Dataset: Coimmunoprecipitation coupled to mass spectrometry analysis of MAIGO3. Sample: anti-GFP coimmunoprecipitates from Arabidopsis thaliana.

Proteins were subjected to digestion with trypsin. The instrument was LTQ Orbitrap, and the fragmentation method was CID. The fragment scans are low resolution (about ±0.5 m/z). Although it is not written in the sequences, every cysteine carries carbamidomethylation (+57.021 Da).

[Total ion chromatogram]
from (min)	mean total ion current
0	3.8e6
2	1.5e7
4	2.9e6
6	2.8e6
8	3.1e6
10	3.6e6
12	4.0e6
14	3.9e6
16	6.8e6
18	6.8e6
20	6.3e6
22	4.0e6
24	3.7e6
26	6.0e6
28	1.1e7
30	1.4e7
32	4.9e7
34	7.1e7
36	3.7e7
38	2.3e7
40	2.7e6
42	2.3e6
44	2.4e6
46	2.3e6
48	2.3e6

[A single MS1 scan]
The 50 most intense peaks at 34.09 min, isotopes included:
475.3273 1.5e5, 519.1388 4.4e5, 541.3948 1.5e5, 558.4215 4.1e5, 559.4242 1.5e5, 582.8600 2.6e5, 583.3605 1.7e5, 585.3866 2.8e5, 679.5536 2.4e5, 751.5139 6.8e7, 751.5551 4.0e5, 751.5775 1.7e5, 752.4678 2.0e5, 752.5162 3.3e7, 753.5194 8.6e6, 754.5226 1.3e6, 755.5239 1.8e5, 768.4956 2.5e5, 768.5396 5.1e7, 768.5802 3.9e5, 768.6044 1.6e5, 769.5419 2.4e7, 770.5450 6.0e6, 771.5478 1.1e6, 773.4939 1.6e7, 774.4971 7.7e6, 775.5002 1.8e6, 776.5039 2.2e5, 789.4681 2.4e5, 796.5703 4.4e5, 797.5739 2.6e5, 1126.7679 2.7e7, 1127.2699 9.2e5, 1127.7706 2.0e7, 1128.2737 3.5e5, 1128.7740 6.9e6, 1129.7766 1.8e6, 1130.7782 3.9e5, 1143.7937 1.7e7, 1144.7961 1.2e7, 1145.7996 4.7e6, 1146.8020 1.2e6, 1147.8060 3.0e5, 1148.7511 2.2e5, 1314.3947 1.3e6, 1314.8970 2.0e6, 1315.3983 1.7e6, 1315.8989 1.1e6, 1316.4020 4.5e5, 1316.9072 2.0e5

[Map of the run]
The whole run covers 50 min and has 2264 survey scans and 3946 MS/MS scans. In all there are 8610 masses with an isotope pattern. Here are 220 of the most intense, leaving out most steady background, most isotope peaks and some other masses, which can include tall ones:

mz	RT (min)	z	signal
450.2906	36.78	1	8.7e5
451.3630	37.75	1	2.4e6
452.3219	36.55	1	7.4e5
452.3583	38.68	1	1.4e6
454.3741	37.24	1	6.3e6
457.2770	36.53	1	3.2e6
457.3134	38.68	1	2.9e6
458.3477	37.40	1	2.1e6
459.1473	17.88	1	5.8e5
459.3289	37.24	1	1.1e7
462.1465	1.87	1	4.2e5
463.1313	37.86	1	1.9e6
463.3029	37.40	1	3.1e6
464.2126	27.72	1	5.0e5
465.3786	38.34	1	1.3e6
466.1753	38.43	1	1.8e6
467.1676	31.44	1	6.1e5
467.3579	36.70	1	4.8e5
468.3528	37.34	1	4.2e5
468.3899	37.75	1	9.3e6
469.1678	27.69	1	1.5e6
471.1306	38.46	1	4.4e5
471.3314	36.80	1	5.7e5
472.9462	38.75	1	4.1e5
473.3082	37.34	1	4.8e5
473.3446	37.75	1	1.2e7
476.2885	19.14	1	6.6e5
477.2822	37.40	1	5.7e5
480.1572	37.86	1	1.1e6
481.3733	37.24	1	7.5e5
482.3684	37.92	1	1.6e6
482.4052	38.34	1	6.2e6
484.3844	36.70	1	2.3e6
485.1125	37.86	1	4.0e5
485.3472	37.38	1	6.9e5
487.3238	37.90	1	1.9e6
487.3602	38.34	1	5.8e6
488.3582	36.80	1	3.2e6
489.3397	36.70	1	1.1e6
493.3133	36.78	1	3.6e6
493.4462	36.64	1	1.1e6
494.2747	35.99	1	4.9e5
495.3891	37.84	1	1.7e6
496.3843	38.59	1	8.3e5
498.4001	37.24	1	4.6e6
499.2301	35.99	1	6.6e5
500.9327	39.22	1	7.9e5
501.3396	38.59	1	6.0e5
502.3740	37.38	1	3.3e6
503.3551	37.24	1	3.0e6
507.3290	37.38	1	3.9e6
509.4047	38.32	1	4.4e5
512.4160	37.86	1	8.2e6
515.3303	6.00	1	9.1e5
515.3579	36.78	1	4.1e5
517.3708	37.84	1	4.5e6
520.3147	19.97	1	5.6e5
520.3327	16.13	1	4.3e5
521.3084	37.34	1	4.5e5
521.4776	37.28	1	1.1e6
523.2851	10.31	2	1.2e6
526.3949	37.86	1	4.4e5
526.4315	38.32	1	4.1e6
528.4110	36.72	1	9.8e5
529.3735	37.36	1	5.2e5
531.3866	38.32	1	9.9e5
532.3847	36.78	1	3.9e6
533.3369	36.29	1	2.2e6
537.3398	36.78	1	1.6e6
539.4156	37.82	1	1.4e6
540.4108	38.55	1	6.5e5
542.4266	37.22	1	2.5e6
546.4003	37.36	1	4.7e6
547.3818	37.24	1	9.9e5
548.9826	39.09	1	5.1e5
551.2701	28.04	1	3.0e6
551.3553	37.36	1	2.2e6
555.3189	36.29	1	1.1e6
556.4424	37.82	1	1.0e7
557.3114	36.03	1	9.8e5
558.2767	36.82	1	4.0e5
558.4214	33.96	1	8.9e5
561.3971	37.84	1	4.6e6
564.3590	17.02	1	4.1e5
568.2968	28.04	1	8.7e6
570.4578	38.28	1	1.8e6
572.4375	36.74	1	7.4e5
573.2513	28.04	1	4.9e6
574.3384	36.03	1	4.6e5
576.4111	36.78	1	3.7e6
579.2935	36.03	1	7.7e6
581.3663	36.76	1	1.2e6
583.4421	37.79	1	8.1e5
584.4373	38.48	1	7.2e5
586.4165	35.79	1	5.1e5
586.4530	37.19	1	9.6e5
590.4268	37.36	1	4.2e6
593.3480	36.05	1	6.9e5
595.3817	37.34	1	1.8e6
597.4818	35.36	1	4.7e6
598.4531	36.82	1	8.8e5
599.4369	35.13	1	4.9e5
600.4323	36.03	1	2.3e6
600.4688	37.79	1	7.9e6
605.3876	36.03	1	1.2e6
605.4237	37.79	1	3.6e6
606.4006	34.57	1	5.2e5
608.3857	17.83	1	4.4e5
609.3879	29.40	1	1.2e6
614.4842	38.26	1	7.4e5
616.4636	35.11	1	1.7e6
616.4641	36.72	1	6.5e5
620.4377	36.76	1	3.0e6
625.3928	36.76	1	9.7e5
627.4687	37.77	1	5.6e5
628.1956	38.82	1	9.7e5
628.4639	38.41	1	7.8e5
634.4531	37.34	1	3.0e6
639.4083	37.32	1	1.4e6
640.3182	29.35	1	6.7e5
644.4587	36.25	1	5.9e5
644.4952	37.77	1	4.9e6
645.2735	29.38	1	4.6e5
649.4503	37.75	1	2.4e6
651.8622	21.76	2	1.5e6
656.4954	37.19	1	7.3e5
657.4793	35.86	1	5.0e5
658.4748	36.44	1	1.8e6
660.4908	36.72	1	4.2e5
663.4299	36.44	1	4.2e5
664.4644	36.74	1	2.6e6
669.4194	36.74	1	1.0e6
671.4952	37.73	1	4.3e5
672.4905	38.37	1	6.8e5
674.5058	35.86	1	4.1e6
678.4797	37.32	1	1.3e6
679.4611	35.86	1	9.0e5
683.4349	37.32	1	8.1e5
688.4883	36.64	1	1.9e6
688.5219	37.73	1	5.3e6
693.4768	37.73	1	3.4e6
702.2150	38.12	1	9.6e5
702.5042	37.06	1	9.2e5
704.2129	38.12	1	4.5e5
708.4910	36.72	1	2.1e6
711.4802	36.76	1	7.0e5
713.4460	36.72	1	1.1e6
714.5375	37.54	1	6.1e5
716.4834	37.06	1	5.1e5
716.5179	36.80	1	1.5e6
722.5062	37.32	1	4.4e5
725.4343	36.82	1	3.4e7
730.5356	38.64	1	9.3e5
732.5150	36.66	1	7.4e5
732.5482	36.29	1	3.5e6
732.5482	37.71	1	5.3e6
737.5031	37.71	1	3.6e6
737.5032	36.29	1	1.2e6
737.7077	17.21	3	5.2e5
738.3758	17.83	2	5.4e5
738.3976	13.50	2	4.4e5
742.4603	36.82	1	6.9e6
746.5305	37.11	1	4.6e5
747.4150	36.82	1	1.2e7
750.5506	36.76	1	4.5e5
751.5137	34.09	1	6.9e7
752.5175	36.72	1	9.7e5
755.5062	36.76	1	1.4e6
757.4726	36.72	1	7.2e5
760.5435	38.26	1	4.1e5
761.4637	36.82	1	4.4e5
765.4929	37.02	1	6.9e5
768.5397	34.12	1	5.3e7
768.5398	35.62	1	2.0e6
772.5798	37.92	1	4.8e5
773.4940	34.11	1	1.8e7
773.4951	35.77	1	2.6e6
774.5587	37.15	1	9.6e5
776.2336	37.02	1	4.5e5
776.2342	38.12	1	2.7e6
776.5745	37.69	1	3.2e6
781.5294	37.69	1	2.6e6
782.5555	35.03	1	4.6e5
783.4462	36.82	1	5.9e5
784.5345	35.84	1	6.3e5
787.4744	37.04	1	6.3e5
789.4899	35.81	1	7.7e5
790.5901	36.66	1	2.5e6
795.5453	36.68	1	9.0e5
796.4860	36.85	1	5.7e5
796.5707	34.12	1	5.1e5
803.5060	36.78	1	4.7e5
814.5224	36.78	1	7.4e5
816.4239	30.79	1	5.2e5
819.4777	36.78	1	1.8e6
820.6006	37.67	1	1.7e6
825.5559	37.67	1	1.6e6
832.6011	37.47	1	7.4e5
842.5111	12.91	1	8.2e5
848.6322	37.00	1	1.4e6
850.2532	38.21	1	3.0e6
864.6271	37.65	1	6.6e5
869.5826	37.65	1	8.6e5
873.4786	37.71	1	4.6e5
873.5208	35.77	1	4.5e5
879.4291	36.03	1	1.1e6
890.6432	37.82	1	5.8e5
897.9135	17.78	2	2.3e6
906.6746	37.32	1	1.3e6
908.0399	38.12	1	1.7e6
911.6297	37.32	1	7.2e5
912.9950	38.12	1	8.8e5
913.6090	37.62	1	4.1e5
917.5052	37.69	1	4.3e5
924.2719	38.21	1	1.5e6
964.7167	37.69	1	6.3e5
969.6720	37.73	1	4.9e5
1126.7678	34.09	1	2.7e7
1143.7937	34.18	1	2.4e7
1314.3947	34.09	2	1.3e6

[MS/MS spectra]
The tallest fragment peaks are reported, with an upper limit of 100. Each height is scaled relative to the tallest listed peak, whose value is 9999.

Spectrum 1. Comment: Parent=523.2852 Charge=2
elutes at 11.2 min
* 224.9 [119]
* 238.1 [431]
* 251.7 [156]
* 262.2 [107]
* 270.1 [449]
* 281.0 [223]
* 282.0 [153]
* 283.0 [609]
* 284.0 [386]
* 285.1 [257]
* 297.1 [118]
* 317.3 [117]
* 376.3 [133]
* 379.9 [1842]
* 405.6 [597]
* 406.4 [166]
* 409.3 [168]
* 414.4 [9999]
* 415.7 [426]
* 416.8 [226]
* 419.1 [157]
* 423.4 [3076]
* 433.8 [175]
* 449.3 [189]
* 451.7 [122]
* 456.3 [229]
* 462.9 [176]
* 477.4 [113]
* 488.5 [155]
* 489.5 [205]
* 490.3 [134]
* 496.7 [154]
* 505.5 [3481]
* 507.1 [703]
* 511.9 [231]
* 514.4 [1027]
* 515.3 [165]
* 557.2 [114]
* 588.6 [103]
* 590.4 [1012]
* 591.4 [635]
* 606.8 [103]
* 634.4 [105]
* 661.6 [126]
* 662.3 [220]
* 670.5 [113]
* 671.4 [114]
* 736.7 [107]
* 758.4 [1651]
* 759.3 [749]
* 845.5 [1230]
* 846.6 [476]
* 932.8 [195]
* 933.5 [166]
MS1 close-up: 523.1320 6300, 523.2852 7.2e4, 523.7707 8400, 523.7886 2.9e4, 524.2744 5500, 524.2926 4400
Sequence: LSSPATLNSR
Probability correct: 99%
Protein: Trypsin (P00761, Sus scrofa), a common contaminant
Fragment ions:
489.5 y4
590.4 y5
758.4 y7
379.9 y7^2
845.5 y8
423.4 y8^2
456.3 b5
414.4 y8-18^2
270.1 b3-18
514.4 precursor-18^2
759.3 y7 M+1
846.6 y8 M+1

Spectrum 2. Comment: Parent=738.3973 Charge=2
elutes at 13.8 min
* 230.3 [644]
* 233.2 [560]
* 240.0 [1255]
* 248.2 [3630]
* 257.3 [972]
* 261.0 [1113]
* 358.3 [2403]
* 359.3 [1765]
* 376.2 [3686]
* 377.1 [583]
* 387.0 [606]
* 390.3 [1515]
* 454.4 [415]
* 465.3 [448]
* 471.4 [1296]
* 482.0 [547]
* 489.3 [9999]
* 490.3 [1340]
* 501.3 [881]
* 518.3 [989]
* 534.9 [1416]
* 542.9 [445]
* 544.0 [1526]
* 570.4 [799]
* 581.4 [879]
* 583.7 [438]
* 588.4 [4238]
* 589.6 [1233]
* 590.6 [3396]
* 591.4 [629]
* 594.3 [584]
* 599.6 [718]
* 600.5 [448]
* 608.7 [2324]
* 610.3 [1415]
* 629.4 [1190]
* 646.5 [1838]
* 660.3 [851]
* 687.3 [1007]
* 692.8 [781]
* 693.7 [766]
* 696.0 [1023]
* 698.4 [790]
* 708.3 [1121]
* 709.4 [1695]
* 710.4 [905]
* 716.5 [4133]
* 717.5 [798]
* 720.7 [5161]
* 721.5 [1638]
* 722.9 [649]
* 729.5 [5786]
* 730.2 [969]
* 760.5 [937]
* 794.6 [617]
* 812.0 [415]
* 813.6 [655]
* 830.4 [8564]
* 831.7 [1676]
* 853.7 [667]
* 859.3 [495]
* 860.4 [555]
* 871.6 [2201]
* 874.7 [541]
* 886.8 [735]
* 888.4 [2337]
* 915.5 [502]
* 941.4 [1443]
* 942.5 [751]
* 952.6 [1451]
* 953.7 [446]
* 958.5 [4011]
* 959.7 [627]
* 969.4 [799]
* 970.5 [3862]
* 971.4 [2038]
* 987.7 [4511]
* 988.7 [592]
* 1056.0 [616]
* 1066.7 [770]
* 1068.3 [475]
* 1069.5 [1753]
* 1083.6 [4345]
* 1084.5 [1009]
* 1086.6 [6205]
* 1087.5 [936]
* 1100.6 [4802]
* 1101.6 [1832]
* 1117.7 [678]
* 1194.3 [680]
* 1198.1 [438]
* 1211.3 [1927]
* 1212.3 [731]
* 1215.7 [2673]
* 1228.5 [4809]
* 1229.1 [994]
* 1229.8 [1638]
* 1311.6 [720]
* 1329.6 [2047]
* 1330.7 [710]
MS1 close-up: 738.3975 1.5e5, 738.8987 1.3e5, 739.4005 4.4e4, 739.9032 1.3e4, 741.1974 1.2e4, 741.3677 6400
Sequence: FLEQQNQVLQTK
Probability correct: 99%
Protein: Keratin, type II cytoskeletal 1 (KRT1, P04264, Homo sapiens) (or a close relative), a common contaminant
Fragment ions:
248.2 y2
376.2 y3
489.3 y4
588.4 y5
716.5 y6
830.4 y7
958.5 y8
1086.6 y9
544.0 y9^2
1215.7 y10
390.3 b3
518.3 b4
760.5 b6
888.4 b7
1100.6 b9
1228.5 b10
1329.6 b11
358.3 y3-18
570.4 y5-18
698.4 y6-18
1069.5 y9-17
534.9 y9-18^2
501.3 b4-17
629.4 b5-17
969.4 b8-18
970.5 b8-17
1083.6 b9-17
233.2 a2
729.5 precursor-18^2
377.1 y3 M+1
490.3 y4 M+1
717.5 y6 M+1
971.4 b8-17 M+1
1084.5 b9-17 M+1
1087.5 y9 M+1
1101.6 b9 M+1
1330.7 b11 M+1

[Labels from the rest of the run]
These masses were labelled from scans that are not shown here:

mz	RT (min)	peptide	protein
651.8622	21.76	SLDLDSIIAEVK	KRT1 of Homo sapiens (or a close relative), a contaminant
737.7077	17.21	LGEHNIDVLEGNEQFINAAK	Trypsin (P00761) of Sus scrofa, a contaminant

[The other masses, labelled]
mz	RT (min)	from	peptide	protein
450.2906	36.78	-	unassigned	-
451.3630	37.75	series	likely an ethoxylated polymer, in a series with steps of C2H4O	-
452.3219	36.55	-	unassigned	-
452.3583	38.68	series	likely an ethoxylated polymer, in a series with steps of C2H4O	-
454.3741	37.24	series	likely an ethoxylated polymer, in a series with steps of C2H4O	-
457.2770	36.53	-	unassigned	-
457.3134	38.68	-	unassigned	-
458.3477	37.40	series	likely an ethoxylated polymer, in a series with steps of C2H4O	-
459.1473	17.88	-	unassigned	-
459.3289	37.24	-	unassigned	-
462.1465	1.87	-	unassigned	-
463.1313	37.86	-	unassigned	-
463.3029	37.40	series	likely an ethoxylated polymer, in a series with steps of C2H4O	-
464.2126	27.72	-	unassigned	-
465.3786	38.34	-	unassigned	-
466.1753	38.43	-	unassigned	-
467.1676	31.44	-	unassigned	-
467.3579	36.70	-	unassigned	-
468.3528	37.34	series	likely an ethoxylated polymer, in a series with steps of C2H4O	-
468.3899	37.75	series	likely an ethoxylated polymer, in a series with steps of C2H4O	-
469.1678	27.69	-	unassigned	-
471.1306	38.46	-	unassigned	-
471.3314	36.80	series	likely an ethoxylated polymer, in a series with steps of C2H4O	-
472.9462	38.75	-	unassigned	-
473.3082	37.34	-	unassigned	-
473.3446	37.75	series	likely an ethoxylated polymer, in a series with steps of C2H4O	-
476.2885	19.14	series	likely an ethoxylated polymer, in a series with steps of C2H4O	-
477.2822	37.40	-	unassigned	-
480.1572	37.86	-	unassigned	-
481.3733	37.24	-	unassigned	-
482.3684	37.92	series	likely an ethoxylated polymer, in a series with steps of C2H4O	-
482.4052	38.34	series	likely an ethoxylated polymer, in a series with steps of C2H4O	-
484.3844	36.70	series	likely an ethoxylated polymer, in a series with steps of C2H4O	-
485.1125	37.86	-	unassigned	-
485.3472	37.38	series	likely an ethoxylated polymer, in a series with steps of C2H4O	-
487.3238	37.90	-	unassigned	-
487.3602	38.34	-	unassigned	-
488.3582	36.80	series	likely an ethoxylated polymer, in a series with steps of C2H4O	-
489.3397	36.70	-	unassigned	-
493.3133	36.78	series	likely an ethoxylated polymer, in a series with steps of C2H4O	-
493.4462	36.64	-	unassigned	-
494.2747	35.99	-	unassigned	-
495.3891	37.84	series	likely an ethoxylated polymer, in a series with steps of C2H4O	-
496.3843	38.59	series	likely an ethoxylated polymer, in a series with steps of C2H4O	-
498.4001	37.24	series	likely an ethoxylated polymer, in a series with steps of C2H4O	-
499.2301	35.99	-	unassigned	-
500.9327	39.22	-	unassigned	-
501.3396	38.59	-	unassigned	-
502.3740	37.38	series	likely an ethoxylated polymer, in a series with steps of C2H4O	-
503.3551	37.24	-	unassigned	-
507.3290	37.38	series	likely an ethoxylated polymer, in a series with steps of C2H4O	-
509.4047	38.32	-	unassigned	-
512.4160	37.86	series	likely an ethoxylated polymer, in a series with steps of C2H4O	-
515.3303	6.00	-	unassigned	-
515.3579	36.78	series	likely an ethoxylated polymer, in a series with steps of C2H4O	-
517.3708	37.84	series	likely an ethoxylated polymer, in a series with steps of C2H4O	-
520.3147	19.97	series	likely an ethoxylated polymer, in a series with steps of C2H4O	-
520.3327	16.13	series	likely an ethoxylated polymer, in a series with steps of C2H4O	-
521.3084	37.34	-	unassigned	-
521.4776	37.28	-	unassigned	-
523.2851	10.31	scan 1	LSSPATLNSR	Trypsin (P00761) of Sus scrofa, a contaminant
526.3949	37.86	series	likely an ethoxylated polymer, in a series with steps of C2H4O	-
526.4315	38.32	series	likely an ethoxylated polymer, in a series with steps of C2H4O	-
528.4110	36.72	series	likely an ethoxylated polymer, in a series with steps of C2H4O	-
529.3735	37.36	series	likely an ethoxylated polymer, in a series with steps of C2H4O	-
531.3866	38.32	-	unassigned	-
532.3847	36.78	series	likely an ethoxylated polymer, in a series with steps of C2H4O	-
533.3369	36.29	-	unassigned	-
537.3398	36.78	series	likely an ethoxylated polymer, in a series with steps of C2H4O	-
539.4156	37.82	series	likely an ethoxylated polymer, in a series with steps of C2H4O	-
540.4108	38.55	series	likely an ethoxylated polymer, in a series with steps of C2H4O	-
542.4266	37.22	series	likely an ethoxylated polymer, in a series with steps of C2H4O	-
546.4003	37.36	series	likely an ethoxylated polymer, in a series with steps of C2H4O	-
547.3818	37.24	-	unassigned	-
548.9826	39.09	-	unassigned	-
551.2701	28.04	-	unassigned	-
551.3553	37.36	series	likely an ethoxylated polymer, in a series with steps of C2H4O	-
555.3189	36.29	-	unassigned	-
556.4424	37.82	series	likely an ethoxylated polymer, in a series with steps of C2H4O	-
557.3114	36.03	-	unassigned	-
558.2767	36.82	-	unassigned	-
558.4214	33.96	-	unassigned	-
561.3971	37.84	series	likely an ethoxylated polymer, in a series with steps of C2H4O	-
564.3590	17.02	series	likely an ethoxylated polymer, in a series with steps of C2H4O	-
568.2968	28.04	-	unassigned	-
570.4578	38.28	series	likely an ethoxylated polymer, in a series with steps of C2H4O	-
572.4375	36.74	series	likely an ethoxylated polymer, in a series with steps of C2H4O	-
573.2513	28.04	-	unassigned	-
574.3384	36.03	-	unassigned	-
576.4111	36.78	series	likely an ethoxylated polymer, in a series with steps of C2H4O	-
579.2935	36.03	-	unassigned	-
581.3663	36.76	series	likely an ethoxylated polymer, in a series with steps of C2H4O	-
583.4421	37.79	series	likely an ethoxylated polymer, in a series with steps of C2H4O	-
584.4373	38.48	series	likely an ethoxylated polymer, in a series with steps of C2H4O	-
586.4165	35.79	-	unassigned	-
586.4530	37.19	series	likely an ethoxylated polymer, in a series with steps of C2H4O	-
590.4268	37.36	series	likely an ethoxylated polymer, in a series with steps of C2H4O	-
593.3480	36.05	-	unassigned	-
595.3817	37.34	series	likely an ethoxylated polymer, in a series with steps of C2H4O	-
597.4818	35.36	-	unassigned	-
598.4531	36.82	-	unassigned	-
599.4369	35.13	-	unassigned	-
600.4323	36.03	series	likely an ethoxylated polymer, in a series with steps of C2H4O	-
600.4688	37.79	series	likely an ethoxylated polymer, in a series with steps of C2H4O	-
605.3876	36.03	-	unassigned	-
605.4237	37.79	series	likely an ethoxylated polymer, in a series with steps of C2H4O	-
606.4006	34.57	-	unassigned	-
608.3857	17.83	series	likely an ethoxylated polymer, in a series with steps of C2H4O	-
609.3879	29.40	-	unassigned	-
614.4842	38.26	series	likely an ethoxylated polymer, in a series with steps of C2H4O	-
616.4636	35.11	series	likely an ethoxylated polymer, in a series with steps of C2H4O	-
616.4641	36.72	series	likely an ethoxylated polymer, in a series with steps of C2H4O	-
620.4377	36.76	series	likely an ethoxylated polymer, in a series with steps of C2H4O	-
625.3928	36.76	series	likely an ethoxylated polymer, in a series with steps of C2H4O	-
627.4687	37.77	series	likely an ethoxylated polymer, in a series with steps of C2H4O	-
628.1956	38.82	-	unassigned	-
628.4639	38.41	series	likely an ethoxylated polymer, in a series with steps of C2H4O	-
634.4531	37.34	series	likely an ethoxylated polymer, in a series with steps of C2H4O	-
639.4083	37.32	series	likely an ethoxylated polymer, in a series with steps of C2H4O	-
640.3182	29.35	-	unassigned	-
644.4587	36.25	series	likely an ethoxylated polymer, in a series with steps of C2H4O	-
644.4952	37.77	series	likely an ethoxylated polymer, in a series with steps of C2H4O	-
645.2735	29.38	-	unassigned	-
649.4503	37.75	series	likely an ethoxylated polymer, in a series with steps of C2H4O	-
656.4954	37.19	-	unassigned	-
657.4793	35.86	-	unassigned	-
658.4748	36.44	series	likely an ethoxylated polymer, in a series with steps of C2H4O	-
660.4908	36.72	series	likely an ethoxylated polymer, in a series with steps of C2H4O	-
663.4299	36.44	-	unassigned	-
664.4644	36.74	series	likely an ethoxylated polymer, in a series with steps of C2H4O	-
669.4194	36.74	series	likely an ethoxylated polymer, in a series with steps of C2H4O	-
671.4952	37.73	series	likely an ethoxylated polymer, in a series with steps of C2H4O	-
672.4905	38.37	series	likely an ethoxylated polymer, in a series with steps of C2H4O	-
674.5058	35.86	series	likely an ethoxylated polymer, in a series with steps of C2H4O	-
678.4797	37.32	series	likely an ethoxylated polymer, in a series with steps of C2H4O	-
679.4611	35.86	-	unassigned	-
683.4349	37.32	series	likely an ethoxylated polymer, in a series with steps of C2H4O	-
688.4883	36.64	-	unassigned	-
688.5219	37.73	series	likely an ethoxylated polymer, in a series with steps of C2H4O	-
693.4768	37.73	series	likely an ethoxylated polymer, in a series with steps of C2H4O	-
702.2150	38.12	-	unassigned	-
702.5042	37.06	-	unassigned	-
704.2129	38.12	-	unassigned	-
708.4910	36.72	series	likely an ethoxylated polymer, in a series with steps of C2H4O	-
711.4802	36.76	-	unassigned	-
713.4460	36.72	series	likely an ethoxylated polymer, in a series with steps of C2H4O	-
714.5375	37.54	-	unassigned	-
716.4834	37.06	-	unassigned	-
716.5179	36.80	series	likely an ethoxylated polymer, in a series with steps of C2H4O	-
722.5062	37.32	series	likely an ethoxylated polymer, in a series with steps of C2H4O	-
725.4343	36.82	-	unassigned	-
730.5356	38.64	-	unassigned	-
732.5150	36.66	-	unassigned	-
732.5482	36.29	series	likely an ethoxylated polymer, in a series with steps of C2H4O	-
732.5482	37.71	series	likely an ethoxylated polymer, in a series with steps of C2H4O	-
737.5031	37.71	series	likely an ethoxylated polymer, in a series with steps of C2H4O	-
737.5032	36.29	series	likely an ethoxylated polymer, in a series with steps of C2H4O	-
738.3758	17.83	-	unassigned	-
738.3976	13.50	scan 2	FLEQQNQVLQTK	KRT1 of Homo sapiens (or a close relative), a contaminant
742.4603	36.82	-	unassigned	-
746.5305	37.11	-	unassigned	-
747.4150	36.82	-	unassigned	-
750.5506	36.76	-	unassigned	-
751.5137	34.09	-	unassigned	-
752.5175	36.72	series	likely an ethoxylated polymer, in a series with steps of C2H4O	-
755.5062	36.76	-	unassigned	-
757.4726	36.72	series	likely an ethoxylated polymer, in a series with steps of C2H4O	-
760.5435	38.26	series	likely an ethoxylated polymer, in a series with steps of C2H4O	-
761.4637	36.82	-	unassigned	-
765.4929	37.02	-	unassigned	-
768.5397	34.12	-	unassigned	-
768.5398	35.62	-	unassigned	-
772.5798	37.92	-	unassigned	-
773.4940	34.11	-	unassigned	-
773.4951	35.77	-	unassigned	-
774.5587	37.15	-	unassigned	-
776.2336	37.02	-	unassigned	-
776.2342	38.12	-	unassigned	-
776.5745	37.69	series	likely an ethoxylated polymer, in a series with steps of C2H4O	-
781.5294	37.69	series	likely an ethoxylated polymer, in a series with steps of C2H4O	-
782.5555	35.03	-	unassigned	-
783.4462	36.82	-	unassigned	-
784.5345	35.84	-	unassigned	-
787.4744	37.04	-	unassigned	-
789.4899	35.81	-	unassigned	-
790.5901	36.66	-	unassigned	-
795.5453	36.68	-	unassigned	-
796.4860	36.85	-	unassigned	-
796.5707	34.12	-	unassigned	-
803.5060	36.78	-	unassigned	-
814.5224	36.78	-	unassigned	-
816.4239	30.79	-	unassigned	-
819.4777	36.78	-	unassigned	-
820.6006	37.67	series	likely an ethoxylated polymer, in a series with steps of C2H4O	-
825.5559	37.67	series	likely an ethoxylated polymer, in a series with steps of C2H4O	-
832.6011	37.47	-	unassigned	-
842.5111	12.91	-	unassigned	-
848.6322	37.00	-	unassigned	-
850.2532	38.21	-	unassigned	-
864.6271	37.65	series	likely an ethoxylated polymer, in a series with steps of C2H4O	-
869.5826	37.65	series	likely an ethoxylated polymer, in a series with steps of C2H4O	-
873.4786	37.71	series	likely an ethoxylated polymer, in a series with steps of C2H4O	-
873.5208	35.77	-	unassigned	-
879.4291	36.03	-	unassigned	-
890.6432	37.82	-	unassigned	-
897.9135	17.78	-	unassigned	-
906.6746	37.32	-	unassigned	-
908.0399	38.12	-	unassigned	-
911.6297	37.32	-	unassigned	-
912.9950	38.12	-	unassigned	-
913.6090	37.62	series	likely an ethoxylated polymer, in a series with steps of C2H4O	-
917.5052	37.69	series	likely an ethoxylated polymer, in a series with steps of C2H4O	-
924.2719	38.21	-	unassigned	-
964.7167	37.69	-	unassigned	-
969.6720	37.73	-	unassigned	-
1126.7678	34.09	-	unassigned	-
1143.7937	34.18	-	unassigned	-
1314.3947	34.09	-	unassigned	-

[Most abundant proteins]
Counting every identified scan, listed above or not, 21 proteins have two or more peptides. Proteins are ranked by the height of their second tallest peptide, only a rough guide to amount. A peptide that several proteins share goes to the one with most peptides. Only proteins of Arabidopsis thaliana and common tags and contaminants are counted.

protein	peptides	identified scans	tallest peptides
Trypsin (P00761, Sus scrofa), a common contaminant	3	23	1.2e6 5.2e5 1.9e5
Keratin, type II cytoskeletal 1 (KRT1, P04264, Homo sapiens), a common contaminant	27	79	1.5e6 4.4e5 4.3e5
Keratin, type I cytoskeletal 10 (KRT10, P13645, Homo sapiens), a common contaminant	25	70	3.7e5 2.7e5 1.9e5
Keratin, type II cytoskeletal 2 epidermal (KRT2, P35908, Homo sapiens), a common contaminant	16	26	5.3e5 1.4e5 1.4e5
Trans-Golgi network-localized SYP41-interacting protein 1 (TNO1, F4I9A2)	64	98	2.6e5 1.3e5 1.2e5
Keratin, type I cytoskeletal 9 (KRT9, P35527, Homo sapiens), a common contaminant	17	38	2.1e5 8.9e4 8.3e4
Ribulose bisphosphate carboxylase/oxygenase activase, chloroplastic (RCA, P10896)	6	9	8.0e4 4.1e4 3.2e4
Keratin, type I cytoskeletal 14 (KRT14, P02533, Homo sapiens), a common contaminant	8	10	5.9e4 3.9e4 3.3e4
Ribulose bisphosphate carboxylase large chain (rbcL, O03042)	5	5	3.1e4 2.9e4 2.2e4
Photosystem II CP43 reaction center protein (psbC, P56778)	3	3	3.8e4 2.9e4 1.7e4
Photosystem II CP47 reaction center protein (psbB, P56777)	6	8	3.1e4 2.5e4 2.0e4
Keratin, type II cytoskeletal 6A (KRT6A, P02538, Homo sapiens), a common contaminant	2	2	3.9e4 2.5e4
Keratin, type II cytoskeletal 5 (KRT5, P13647, Homo sapiens), a common contaminant	6	9	4.5e4 2.3e4 2.3e4
5-methyltetrahydropteroyltriglutamate--homocysteine methyltransferase 1 (MS1, O50008)	4	4	1.9e4 1.9e4 1.5e4
Myrosinase 2 (TGG2, Q9C5C2)	3	3	1.9e4 1.9e4 1.5e4
Green fluorescent protein (GFP, P42212, Aequorea victoria)	3	4	4.8e4 1.5e4 1.1e4
ATP-dependent zinc metalloprotease FTSH 2, chloroplastic (FTSH2, O80860)	2	2	2.0e4 1.2e4
Chaperone protein ClpC1, chloroplastic (CLPC1, Q9FI56) (or a close relative)	3	3	2.2e4 1.1e4 1.0e4
Keratin, type I cytoskeletal 16 (KRT16, P08779, Homo sapiens), a common contaminant	2	3	2.9e4 1.1e4
Lipoxygenase 2, chloroplastic (LOX2, P38418)	2	2	1.7e4 1.0e4
Albumin (ALB, P02768, Homo sapiens), a common contaminant	2	2	9700 9200